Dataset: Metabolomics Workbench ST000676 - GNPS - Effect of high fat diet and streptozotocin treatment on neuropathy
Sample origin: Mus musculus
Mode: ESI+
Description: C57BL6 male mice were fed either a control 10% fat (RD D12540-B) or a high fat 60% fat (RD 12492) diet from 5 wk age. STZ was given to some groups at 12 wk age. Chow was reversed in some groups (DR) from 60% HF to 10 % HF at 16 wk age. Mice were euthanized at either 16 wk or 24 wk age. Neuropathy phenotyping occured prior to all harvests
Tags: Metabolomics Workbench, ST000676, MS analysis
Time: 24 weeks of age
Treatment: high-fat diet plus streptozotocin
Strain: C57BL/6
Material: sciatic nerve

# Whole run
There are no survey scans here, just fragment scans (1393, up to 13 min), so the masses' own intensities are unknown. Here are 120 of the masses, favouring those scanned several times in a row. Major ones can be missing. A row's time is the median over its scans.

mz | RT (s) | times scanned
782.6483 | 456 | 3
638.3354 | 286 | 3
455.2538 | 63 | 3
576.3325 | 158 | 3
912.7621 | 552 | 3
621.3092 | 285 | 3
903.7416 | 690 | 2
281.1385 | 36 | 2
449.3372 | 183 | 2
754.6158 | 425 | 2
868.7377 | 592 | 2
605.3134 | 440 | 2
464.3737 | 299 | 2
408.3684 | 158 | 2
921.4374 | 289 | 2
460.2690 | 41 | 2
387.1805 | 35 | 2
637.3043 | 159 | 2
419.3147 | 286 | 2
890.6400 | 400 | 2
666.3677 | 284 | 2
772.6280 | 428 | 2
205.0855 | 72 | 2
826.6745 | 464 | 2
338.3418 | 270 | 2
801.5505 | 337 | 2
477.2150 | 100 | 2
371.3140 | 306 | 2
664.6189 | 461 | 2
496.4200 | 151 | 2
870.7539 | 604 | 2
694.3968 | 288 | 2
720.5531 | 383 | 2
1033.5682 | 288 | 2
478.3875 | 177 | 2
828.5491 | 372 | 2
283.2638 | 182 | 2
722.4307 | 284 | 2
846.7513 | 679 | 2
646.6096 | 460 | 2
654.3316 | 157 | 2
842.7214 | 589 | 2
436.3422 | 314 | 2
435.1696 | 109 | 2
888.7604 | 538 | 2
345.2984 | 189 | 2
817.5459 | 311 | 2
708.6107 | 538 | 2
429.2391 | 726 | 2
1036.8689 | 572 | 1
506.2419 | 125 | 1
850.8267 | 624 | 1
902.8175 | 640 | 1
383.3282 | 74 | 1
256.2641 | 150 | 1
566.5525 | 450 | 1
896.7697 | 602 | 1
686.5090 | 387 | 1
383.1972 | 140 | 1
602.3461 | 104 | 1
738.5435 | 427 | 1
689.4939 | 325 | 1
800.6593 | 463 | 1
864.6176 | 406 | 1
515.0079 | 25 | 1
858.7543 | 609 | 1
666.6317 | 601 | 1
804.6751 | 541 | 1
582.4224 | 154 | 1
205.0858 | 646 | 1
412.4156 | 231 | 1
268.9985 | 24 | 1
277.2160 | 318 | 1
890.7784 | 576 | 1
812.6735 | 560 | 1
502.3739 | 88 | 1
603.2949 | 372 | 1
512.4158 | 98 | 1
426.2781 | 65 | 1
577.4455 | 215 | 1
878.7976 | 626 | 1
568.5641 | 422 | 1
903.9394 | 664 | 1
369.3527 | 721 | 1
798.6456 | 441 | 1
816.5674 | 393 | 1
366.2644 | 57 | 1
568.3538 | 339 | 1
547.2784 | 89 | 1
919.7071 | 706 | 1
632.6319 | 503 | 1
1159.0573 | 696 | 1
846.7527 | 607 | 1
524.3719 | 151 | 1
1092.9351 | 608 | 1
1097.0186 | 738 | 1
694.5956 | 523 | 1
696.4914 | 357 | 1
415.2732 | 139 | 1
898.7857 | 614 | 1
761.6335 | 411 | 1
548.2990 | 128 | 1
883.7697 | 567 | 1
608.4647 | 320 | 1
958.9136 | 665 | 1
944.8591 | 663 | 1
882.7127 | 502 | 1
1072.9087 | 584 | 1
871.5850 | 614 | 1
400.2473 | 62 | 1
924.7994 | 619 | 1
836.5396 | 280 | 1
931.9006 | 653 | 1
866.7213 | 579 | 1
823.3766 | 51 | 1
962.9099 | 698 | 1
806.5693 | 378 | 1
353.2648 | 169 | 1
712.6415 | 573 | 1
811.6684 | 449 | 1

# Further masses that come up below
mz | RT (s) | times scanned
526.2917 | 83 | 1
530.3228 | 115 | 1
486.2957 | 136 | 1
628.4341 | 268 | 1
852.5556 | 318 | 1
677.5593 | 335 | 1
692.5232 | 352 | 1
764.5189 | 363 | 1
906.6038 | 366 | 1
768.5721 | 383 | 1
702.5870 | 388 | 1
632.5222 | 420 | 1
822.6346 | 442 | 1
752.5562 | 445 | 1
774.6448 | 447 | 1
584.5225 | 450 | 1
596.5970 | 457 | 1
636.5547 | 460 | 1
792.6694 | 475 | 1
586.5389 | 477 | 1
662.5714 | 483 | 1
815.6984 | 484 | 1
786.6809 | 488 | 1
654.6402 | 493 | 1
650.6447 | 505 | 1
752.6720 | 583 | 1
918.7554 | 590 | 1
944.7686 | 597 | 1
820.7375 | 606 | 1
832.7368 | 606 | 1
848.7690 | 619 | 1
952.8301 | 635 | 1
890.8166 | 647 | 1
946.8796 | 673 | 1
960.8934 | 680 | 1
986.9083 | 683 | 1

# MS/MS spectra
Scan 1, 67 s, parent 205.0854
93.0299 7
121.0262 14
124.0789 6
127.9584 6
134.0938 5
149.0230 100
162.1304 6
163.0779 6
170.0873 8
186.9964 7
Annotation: [M+H-H2O]+ of C12H14O4; probably Monobutyl phthalate, CCCCOC(=O)c1ccccc1C(=O)O or a near isomer. Estimated probability 0.78. Likely class: Benzene and substituted derivatives.
Structure candidates for C12H14O4 [M+H-H2O]+, most likely first:
- Monobutyl phthalate, CCCCOC(=O)c1ccccc1C(=O)O, p=0.37
- something else, p=0.63
Peak assignments:
- 149.0230: C8H5O3+ loss of C4H8

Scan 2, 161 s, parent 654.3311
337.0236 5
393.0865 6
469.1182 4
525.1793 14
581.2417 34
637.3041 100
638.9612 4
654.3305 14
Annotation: [M+NH4]+ of C33H50O8P2; best candidate, uncertain: CC(C)(C)c1ccc(OP2(=O)OCC3(CO2)COP(=O)(Oc2ccc(C(C)(C)C)cc2C(C)(C)C)OC3)c(C(C)(C)C)c1. Estimated probability 0.63.
Structure candidates for C33H50O8P2 [M+NH4]+, most likely first:
- CC(C)(C)c1ccc(OP2(=O)OCC3(CO2)COP(=O)(Oc2ccc(C(C)(C)C)cc2C(C)(C)C)OC3)c(C(C)(C)C)c1, p=0.63
- something else, p=0.37
Peak assignments:
- 393.0865: C15H23O8P2+
- 469.1182: C21H27O8P2+
- 525.1793: C25H35O8P2+
- 581.2417: C29H43O8P2+ loss of C4H11N
- 637.3041: C33H51O8P2+ loss of NH3
- 654.3305: C33H54NO8P2+ precursor

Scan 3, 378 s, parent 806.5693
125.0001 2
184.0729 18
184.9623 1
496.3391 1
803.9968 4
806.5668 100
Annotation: Fragments are those of a phosphatidylcholine. Mass fits PC 38:6, C46H80NO8P, as [M+H]+.
Peak assignments:
- 125.0001: C2H6O4P+
- 184.0729: C5H15NO4P+
- 806.5668: C46H81NO8P+ precursor

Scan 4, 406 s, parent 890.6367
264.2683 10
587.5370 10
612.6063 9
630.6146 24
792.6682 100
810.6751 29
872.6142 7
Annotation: Tentatively the lipid SHexCer 42:2;O2 (C48H91NO11S, [M+H]+). Estimated probability 0.64.
Peak assignments:
- 264.2683: C18H34N+
- 587.5370: C39H71O3+
- 630.6146: C42H80NO2+
- 792.6682: C48H90NO7+ loss of H2O4S
- 810.6751: C48H92NO8+ loss of SO3

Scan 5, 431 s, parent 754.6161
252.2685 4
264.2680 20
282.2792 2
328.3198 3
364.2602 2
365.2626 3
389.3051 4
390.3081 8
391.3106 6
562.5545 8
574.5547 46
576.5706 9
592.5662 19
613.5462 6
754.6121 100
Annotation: HexCer 18:1;O2/20:1, C44H83NO8, [M+H]+; hexosylceramide by its class-specific fragments.
Peak assignments:
- 252.2685: C17H34N+
- 264.2680: C18H34N+
- 282.2792: C18H36NO+
- 328.3198: C20H42NO2+
- 389.3051: C25H41O3+
- 562.5545: C37H72NO2+
- 574.5547: C38H72NO2+
- 576.5706: C38H74NO2+
- 592.5662: C38H74NO3+
- 754.6121: C44H84NO8+ precursor

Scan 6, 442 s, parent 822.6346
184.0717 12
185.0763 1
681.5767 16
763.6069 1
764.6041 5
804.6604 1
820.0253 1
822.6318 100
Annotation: Level 3: PC O-40:5 | C48H88NO7P | [M+H]+.
Peak assignments:
- 184.0717: C5H15NO4P+
- 764.6041: C46H85O6P+•
- 822.6318: C48H89NO7P+ precursor

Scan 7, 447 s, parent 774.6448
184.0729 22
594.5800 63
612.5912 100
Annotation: Likely the lipid HexCer 38:0;O3 (C44H87NO9, [M+H]+). Estimated probability 0.74.
Peak assignments:
- 594.5800: C38H76NO3+
- 612.5912: C38H78NO4+

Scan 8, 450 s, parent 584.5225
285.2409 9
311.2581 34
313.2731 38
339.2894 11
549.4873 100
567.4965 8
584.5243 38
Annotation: [M+NH4]+ of DG 16:0_16:1, C35H66O5 (rule-based lipid annotation).
Peak assignments:
- 285.2409: C17H33O3+
- 311.2581: C19H35O3+
- 313.2731: C19H37O3+
- 339.2894: C21H39O3+
- 549.4873: C35H65O4+ loss of H2O + NH3
- 567.4965: C35H67O5+ loss of NH3
- 584.5243: C35H70NO5+ precursor

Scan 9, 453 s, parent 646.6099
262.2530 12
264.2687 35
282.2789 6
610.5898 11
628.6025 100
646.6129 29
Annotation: Lipid: Cer 42:3;O2 (C42H79NO3, [M+H]+).
Peak assignments:
- 262.2530: C18H32N+
- 264.2687: C18H34N+
- 282.2789: C18H36NO+
- 610.5898: C42H76NO+ loss of 2 H2O
- 628.6025: C42H78NO2+ loss of H2O
- 646.6129: C42H80NO3+ precursor

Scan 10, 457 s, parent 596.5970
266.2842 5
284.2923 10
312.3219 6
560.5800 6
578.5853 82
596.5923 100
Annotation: Cer 38:0;O2, C38H77NO3, [M+H]+ (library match). Compound class: ceramide.
Peak assignments:
- 266.2842: C18H36N+
- 284.2923: C18H38NO+
- 578.5853: C38H76NO2+ loss of H2O
- 596.5923: C38H78NO3+ precursor

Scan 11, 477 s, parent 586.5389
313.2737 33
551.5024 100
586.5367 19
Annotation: DG 16:0_16:0, C35H68O5, [M+NH4]+; diacylglycerol by its class-specific fragments.
Peak assignments:
- 313.2737: C19H37O3+
- 551.5024: C35H67O4+ loss of H2O + NH3
- 586.5367: C35H72NO5+ precursor

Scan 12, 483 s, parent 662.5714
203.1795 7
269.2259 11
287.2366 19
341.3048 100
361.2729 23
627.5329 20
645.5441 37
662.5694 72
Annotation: [M+NH4]+ of DG 18:0_20:4, C41H72O5 (rule-based lipid annotation). Double-bond positions are not determined.
Peak assignments:
- 203.1795: C15H23+
- 269.2259: C20H29+
- 287.2366: C20H31O+
- 341.3048: C21H41O3+
- 361.2729: C23H37O3+
- 627.5329: C41H71O4+ loss of H2O + NH3
- 645.5441: C41H73O5+ loss of NH3
- 662.5694: C41H76NO5+ precursor

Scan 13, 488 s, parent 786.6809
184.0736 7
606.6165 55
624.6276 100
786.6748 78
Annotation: Lipid HexCer 40:0;O2 (C46H91NO8, [M+H]+), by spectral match. Sum composition; the individual chains are not resolved. Compound class: hexosylceramide.
Peak assignments:
- 606.6165: C40H80NO2+
- 624.6276: C40H82NO3+
- 786.6748: C46H92NO8+ precursor

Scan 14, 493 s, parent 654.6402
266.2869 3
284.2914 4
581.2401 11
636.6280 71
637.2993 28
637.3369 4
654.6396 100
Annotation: Tentatively the lipid Cer 41:0;O3 (C41H83NO4, [M+H]+). Estimated probability 0.52.
Peak assignments:
- 636.6280: C41H82NO3+ loss of H2O
- 654.6396: C41H84NO4+ precursor

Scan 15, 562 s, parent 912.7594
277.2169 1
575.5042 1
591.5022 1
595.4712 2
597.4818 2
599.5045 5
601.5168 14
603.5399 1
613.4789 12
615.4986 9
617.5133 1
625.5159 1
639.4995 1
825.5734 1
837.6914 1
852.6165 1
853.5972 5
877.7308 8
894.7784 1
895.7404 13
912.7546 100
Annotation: Level 3: C57H98O7 | [M+NH4]+ | TG 54:6;O or isomer. Class: triacylglycerol.
Peak assignments:
- 277.2169: C18H29O2+
- 599.5045: C39H67O4+
- 601.5168: C39H69O4+
- 613.4789: C39H65O5+
- 615.4986: C39H67O5+
- 877.7308: C57H97O6+ loss of H2O + NH3
- 895.7404: C57H99O7+ loss of NH3
- 912.7546: C57H102NO7+ precursor

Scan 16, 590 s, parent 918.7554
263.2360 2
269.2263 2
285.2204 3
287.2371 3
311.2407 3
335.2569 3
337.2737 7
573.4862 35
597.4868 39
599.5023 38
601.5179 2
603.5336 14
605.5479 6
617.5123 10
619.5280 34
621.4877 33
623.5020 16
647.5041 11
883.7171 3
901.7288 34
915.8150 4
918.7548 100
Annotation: [M+NH4]+ of TG 56:9, C59H96O6 (rule-based lipid annotation).
Peak assignments:
- 263.2360: C18H31O+
- 269.2263: C20H29+
- 285.2204: C20H29O+
- 287.2371: C20H31O+
- 335.2569: C21H35O3+
- 337.2737: C21H37O3+
- 573.4862: C37H65O4+
- 597.4868: C39H65O4+
- 599.5023: C39H67O4+
- 601.5179: C39H69O4+
- 603.5336: C39H71O4+
- 605.5479: C39H73O4+
- 617.5123: C39H69O5+
- 619.5280: C39H71O5+
- 621.4877: C41H65O4+
- 623.5020: C41H67O4+
- 647.5041: C43H67O4+
- 883.7171: C59H95O5+ loss of H2O + NH3
- 901.7288: C59H97O6+ loss of NH3
- 918.7548: C59H100NO6+ precursor

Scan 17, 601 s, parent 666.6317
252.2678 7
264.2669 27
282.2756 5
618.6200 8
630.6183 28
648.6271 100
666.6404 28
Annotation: [M+H]+ of Cer 42:1;O3, C42H83NO4. Estimated probability 0.99.
Peak assignments:
- 252.2678: C17H34N+
- 264.2669: C18H34N+
- 618.6200: C41H80NO2+ loss of CH4O2
- 630.6183: C42H80NO2+ loss of 2 H2O
- 648.6271: C42H82NO3+ loss of H2O
- 666.6404: C42H84NO4+ precursor

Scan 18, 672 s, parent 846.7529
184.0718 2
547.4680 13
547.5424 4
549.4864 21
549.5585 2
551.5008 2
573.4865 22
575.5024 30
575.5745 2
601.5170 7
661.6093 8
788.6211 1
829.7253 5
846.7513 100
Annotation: [M+NH4]+ of TG 50:3, C53H96O6 (rule-based lipid annotation).
Peak assignments:
- 547.4680: C35H63O4+
- 547.5424: C37H71O2+
- 549.4864: C35H65O4+
- 549.5585: C37H73O2+
- 551.5008: C35H67O4+
- 573.4865: C37H65O4+
- 575.5024: C37H67O4+
- 575.5745: C39H75O2+
- 601.5170: C39H69O4+
- 661.6093: C43H81O4+
- 829.7253: C53H97O6+ loss of NH3
- 846.7513: C53H100NO6+ precursor

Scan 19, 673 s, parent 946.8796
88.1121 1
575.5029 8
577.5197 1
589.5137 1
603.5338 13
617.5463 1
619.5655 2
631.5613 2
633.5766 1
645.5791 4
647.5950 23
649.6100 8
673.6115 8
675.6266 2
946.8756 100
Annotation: triacylglycerol; TG 57:2; C60H112O6; [M+NH4]+.
Peak assignments:
- 88.1121: C5H14N+
- 575.5029: C37H67O4+
- 577.5197: C37H69O4+
- 589.5137: C38H69O4+
- 603.5338: C39H71O4+
- 617.5463: C40H73O4+
- 619.5655: C40H75O4+
- 631.5613: C41H75O4+
- 633.5766: C41H77O4+
- 645.5791: C42H77O4+
- 647.5950: C42H79O4+
- 649.6100: C42H81O4+
- 673.6115: C44H81O4+
- 675.6266: C44H83O4+
- 946.8756: C60H116NO6+ precursor

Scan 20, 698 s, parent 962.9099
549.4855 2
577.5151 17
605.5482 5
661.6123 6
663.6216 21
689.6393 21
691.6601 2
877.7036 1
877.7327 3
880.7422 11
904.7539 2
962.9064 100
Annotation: Lipid: TG 58:1 (C61H116O6, [M+NH4]+).
Peak assignments:
- 549.4855: C35H65O4+
- 577.5151: C37H69O4+
- 605.5482: C39H73O4+
- 661.6123: C43H81O4+
- 689.6393: C45H85O4+
- 691.6601: C45H87O4+
- 962.9064: C61H120NO6+ precursor

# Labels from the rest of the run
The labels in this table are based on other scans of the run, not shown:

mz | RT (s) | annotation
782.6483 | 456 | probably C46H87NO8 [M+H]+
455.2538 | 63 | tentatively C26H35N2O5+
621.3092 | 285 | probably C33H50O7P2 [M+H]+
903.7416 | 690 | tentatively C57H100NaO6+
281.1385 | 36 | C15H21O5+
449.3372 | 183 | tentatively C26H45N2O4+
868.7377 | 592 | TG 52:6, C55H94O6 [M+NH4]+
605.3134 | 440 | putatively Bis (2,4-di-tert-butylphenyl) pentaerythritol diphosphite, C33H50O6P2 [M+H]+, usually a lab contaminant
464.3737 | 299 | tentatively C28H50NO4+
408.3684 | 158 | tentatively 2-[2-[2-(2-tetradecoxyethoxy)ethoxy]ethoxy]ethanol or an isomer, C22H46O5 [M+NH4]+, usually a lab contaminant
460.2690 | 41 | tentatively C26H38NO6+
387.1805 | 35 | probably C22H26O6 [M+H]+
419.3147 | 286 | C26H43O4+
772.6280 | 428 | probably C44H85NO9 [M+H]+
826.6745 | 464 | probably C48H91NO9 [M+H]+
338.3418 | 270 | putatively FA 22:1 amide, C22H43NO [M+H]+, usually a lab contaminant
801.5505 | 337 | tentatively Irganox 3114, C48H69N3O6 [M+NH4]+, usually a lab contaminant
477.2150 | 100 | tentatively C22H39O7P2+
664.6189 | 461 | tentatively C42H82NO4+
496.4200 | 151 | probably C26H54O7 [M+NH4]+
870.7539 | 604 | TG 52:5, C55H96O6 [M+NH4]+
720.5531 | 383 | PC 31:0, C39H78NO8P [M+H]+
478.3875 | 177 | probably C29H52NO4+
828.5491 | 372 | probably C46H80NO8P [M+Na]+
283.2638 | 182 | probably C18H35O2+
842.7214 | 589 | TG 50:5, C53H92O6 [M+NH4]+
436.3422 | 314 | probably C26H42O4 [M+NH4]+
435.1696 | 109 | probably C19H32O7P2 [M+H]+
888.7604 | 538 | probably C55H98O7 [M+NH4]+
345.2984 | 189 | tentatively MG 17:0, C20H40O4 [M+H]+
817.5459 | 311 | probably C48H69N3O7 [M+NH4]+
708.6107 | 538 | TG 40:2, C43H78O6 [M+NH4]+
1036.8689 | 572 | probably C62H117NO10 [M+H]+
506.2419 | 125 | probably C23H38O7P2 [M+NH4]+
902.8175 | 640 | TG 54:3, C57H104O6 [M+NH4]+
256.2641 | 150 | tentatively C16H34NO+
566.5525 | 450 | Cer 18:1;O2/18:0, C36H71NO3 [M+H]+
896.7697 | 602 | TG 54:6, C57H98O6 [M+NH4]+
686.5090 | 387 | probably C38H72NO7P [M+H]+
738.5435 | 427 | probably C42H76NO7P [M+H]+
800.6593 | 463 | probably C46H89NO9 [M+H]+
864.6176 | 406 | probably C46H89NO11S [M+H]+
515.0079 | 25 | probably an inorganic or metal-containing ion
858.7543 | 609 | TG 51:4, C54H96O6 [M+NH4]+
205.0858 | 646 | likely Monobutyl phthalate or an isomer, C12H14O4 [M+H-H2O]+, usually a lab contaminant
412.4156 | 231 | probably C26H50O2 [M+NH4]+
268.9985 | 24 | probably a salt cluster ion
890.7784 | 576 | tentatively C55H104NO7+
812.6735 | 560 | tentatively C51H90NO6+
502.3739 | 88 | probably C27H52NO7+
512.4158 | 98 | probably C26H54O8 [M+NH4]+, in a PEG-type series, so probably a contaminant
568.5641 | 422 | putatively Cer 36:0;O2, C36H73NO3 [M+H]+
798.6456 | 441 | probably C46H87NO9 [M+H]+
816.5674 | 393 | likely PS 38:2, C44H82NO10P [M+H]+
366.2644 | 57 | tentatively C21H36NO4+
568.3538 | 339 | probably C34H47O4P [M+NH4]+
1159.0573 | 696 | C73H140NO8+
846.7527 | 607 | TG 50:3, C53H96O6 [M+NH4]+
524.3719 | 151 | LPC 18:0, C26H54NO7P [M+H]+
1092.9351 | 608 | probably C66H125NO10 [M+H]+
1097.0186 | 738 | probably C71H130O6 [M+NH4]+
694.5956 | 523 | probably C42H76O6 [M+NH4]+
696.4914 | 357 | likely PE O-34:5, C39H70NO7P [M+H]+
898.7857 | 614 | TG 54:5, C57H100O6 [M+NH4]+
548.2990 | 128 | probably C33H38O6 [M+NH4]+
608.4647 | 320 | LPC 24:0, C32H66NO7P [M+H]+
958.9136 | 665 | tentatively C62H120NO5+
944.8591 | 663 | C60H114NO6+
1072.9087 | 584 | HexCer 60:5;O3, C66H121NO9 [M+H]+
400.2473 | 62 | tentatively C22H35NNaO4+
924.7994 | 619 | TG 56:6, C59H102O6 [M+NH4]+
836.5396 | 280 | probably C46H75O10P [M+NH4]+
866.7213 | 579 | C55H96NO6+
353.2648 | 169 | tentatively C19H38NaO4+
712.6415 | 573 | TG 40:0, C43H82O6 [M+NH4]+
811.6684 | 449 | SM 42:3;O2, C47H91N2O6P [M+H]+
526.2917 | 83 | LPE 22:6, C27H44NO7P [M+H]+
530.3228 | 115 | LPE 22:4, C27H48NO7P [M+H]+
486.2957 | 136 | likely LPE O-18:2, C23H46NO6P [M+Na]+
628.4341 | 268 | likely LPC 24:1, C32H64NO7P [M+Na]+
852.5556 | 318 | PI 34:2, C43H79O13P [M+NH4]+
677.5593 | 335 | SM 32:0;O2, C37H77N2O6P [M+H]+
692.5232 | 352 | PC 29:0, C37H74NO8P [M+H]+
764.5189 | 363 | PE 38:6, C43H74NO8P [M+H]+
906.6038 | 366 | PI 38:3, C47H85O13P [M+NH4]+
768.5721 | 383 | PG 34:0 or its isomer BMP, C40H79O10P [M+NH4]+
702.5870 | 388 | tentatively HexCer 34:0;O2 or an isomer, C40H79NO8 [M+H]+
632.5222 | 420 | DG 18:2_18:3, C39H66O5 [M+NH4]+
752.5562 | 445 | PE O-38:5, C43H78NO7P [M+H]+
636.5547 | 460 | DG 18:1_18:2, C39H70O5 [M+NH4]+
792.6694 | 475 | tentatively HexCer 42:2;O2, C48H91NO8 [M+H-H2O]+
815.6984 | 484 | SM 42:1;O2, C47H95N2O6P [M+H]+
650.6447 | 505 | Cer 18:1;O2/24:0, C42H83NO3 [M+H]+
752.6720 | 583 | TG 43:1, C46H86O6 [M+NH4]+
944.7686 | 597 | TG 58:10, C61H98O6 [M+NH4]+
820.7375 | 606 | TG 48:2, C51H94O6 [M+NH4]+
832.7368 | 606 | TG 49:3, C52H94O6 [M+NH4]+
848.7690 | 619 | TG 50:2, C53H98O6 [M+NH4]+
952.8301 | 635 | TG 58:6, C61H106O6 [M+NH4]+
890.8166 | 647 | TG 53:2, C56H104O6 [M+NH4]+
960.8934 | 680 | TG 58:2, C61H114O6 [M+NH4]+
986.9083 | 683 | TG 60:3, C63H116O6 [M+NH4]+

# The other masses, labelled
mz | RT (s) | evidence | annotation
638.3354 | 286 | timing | probably [M+NH4]+ of the molecule that gives 621.3092 (C33H50O7P2)
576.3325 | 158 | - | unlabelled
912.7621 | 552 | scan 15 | tentatively TG 54:6;O or an isomer, C57H98O7 [M+NH4]+
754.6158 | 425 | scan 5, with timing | HexCer 18:1;O2/20:1, C44H83NO8 [M+H]+, though it may just be [M+H-H2O]+ of the molecule that gives 772.6280 (C44H85NO9)
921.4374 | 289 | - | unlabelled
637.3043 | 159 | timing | probably [M+H]+ of the molecule that gives 654.3316 (C33H50O8P2), usually a lab contaminant
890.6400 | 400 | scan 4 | tentatively SHexCer 42:2;O2, C48H91NO11S [M+H]+
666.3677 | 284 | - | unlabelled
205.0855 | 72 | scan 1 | likely Monobutyl phthalate or an isomer, C12H14O4 [M+H-H2O]+, usually a lab contaminant
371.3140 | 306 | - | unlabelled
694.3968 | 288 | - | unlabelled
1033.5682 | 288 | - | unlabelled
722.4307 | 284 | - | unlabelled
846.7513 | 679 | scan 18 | TG 50:3, C53H96O6 [M+NH4]+
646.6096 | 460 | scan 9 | Cer 42:3;O2, C42H79NO3 [M+H]+
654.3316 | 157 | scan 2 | tentatively CC(C)(C)c1ccc(OP2(=O)OCC3(CO2)COP(=O)(Oc2ccc(C(C)(C)C)cc2C(C)(C)C)OC3)c(C(C)(C)C)c1, C33H50O8P2 [M+NH4]+, usually a lab contaminant
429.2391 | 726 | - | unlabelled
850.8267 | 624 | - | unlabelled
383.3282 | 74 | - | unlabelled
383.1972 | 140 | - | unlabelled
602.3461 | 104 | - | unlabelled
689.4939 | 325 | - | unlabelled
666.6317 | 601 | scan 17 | Cer 42:1;O3, C42H83NO4 [M+H]+
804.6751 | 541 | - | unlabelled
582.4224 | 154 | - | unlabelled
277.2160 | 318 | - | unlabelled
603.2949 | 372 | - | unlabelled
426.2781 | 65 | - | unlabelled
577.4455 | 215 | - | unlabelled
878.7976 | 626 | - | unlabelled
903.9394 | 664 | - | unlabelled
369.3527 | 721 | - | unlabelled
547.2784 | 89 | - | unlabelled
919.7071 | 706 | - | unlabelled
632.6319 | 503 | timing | probably [M+H-H2O]+ of the molecule that gives 650.6447 (Cer 18:1;O2/24:0)
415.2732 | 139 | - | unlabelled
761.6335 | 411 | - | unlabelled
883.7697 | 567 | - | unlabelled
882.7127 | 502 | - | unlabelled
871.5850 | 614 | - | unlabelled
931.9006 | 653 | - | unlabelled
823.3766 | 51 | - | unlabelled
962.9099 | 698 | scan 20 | TG 58:1, C61H116O6 [M+NH4]+
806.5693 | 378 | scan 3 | PC 38:6, C46H80NO8P [M+H]+
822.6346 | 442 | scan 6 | PC O-40:5, C48H88NO7P [M+H]+
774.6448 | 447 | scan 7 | likely HexCer 38:0;O3, C44H87NO9 [M+H]+
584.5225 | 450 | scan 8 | DG 16:0_16:1, C35H66O5 [M+NH4]+
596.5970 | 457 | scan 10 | putatively Cer 38:0;O2, C38H77NO3 [M+H]+
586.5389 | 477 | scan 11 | DG 16:0_16:0, C35H68O5 [M+NH4]+
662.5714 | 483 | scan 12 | DG 18:0_20:4, C41H72O5 [M+NH4]+
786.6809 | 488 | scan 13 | putatively HexCer 40:0;O2, C46H91NO8 [M+H]+
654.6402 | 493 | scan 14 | tentatively Cer 41:0;O3, C41H83NO4 [M+H]+
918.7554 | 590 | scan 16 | TG 56:9, C59H96O6 [M+NH4]+
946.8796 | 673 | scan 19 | TG 57:2, C60H112O6 [M+NH4]+

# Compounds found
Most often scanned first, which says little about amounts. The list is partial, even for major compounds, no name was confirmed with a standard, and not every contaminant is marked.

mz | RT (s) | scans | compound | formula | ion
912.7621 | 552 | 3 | tentatively TG 54:6;O or an isomer | C57H98O7 | [M+NH4]+
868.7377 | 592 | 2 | TG 52:6 | C55H94O6 | [M+NH4]+
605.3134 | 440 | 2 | putatively Bis (2,4-di-tert-butylphenyl) pentaerythritol diphosphite, usually a lab contaminant | C33H50O6P2 | [M+H]+
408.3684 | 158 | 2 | tentatively 2-[2-[2-(2-tetradecoxyethoxy)ethoxy]ethoxy]ethanol or an isomer, usually a lab contaminant | C22H46O5 | [M+NH4]+
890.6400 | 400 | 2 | tentatively SHexCer 42:2;O2 | C48H91NO11S | [M+H]+
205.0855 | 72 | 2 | likely Monobutyl phthalate or an isomer, usually a lab contaminant | C12H14O4 | [M+H-H2O]+
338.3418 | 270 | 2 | putatively FA 22:1 amide, usually a lab contaminant | C22H43NO | [M+H]+
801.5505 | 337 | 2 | tentatively Irganox 3114, usually a lab contaminant | C48H69N3O6 | [M+NH4]+
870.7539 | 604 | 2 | TG 52:5 | C55H96O6 | [M+NH4]+
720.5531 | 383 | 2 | PC 31:0 | C39H78NO8P | [M+H]+
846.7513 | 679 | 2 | TG 50:3 | C53H96O6 | [M+NH4]+
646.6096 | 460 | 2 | Cer 42:3;O2 | C42H79NO3 | [M+H]+
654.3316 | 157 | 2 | tentatively CC(C)(C)c1ccc(OP2(=O)OCC3(CO2)COP(=O)(Oc2ccc(C(C)(C)C)cc2C(C)(C)C)OC3)c(C(C)(C)C)c1, usually a lab contaminant | C33H50O8P2 | [M+NH4]+
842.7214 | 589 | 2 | TG 50:5 | C53H92O6 | [M+NH4]+
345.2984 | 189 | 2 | tentatively MG 17:0 | C20H40O4 | [M+H]+
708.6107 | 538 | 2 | TG 40:2 | C43H78O6 | [M+NH4]+
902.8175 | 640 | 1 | TG 54:3 | C57H104O6 | [M+NH4]+
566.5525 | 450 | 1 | Cer 18:1;O2/18:0 | C36H71NO3 | [M+H]+
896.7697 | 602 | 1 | TG 54:6 | C57H98O6 | [M+NH4]+
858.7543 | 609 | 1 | TG 51:4 | C54H96O6 | [M+NH4]+
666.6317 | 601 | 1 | Cer 42:1;O3 | C42H83NO4 | [M+H]+
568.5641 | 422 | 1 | putatively Cer 36:0;O2 | C36H73NO3 | [M+H]+
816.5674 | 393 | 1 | likely PS 38:2 | C44H82NO10P | [M+H]+
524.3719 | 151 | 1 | LPC 18:0 | C26H54NO7P | [M+H]+
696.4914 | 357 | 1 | likely PE O-34:5 | C39H70NO7P | [M+H]+
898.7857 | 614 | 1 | TG 54:5 | C57H100O6 | [M+NH4]+
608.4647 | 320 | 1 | LPC 24:0 | C32H66NO7P | [M+H]+
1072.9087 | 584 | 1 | HexCer 60:5;O3 | C66H121NO9 | [M+H]+
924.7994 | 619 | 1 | TG 56:6 | C59H102O6 | [M+NH4]+
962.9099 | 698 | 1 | TG 58:1 | C61H116O6 | [M+NH4]+
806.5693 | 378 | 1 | PC 38:6 | C46H80NO8P | [M+H]+
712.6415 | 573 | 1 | TG 40:0 | C43H82O6 | [M+NH4]+
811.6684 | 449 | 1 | SM 42:3;O2 | C47H91N2O6P | [M+H]+
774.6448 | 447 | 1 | likely HexCer 38:0;O3 | C44H87NO9 | [M+H]+
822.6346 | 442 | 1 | PC O-40:5 | C48H88NO7P | [M+H]+
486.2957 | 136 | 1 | likely LPE O-18:2 | C23H46NO6P | [M+Na]+
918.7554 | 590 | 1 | TG 56:9 | C59H96O6 | [M+NH4]+
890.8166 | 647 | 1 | TG 53:2 | C56H104O6 | [M+NH4]+
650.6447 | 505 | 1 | Cer 18:1;O2/24:0 | C42H83NO3 | [M+H]+
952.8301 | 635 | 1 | TG 58:6 | C61H106O6 | [M+NH4]+
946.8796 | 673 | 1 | TG 57:2 | C60H112O6 | [M+NH4]+
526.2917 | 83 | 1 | LPE 22:6 | C27H44NO7P | [M+H]+
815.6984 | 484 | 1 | SM 42:1;O2 | C47H95N2O6P | [M+H]+
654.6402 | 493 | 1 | tentatively Cer 41:0;O3 | C41H83NO4 | [M+H]+
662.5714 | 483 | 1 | DG 18:0_20:4 | C41H72O5 | [M+NH4]+
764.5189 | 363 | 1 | PE 38:6 | C43H74NO8P | [M+H]+
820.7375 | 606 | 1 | TG 48:2 | C51H94O6 | [M+NH4]+
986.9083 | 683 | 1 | TG 60:3 | C63H116O6 | [M+NH4]+
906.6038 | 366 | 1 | PI 38:3 | C47H85O13P | [M+NH4]+
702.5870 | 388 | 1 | tentatively HexCer 34:0;O2 or an isomer | C40H79NO8 | [M+H]+
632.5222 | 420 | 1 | DG 18:2_18:3 | C39H66O5 | [M+NH4]+
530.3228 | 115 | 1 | LPE 22:4 | C27H48NO7P | [M+H]+
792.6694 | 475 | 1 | tentatively HexCer 42:2;O2 | C48H91NO8 | [M+H-H2O]+
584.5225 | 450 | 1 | DG 16:0_16:1 | C35H66O5 | [M+NH4]+
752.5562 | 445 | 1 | PE O-38:5 | C43H78NO7P | [M+H]+
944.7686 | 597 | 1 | TG 58:10 | C61H98O6 | [M+NH4]+
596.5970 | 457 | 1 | putatively Cer 38:0;O2 | C38H77NO3 | [M+H]+
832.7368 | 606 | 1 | TG 49:3 | C52H94O6 | [M+NH4]+
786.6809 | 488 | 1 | putatively HexCer 40:0;O2 | C46H91NO8 | [M+H]+
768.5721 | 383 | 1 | PG 34:0 or its isomer BMP | C40H79O10P | [M+NH4]+
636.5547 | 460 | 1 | DG 18:1_18:2 | C39H70O5 | [M+NH4]+
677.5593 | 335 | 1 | SM 32:0;O2 | C37H77N2O6P | [M+H]+
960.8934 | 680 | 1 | TG 58:2 | C61H114O6 | [M+NH4]+
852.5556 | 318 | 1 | PI 34:2 | C43H79O13P | [M+NH4]+
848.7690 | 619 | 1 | TG 50:2 | C53H98O6 | [M+NH4]+
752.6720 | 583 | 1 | TG 43:1 | C46H86O6 | [M+NH4]+
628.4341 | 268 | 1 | likely LPC 24:1 | C32H64NO7P | [M+Na]+
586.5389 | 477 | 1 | DG 16:0_16:0 | C35H68O5 | [M+NH4]+
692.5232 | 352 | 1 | PC 29:0 | C37H74NO8P | [M+H]+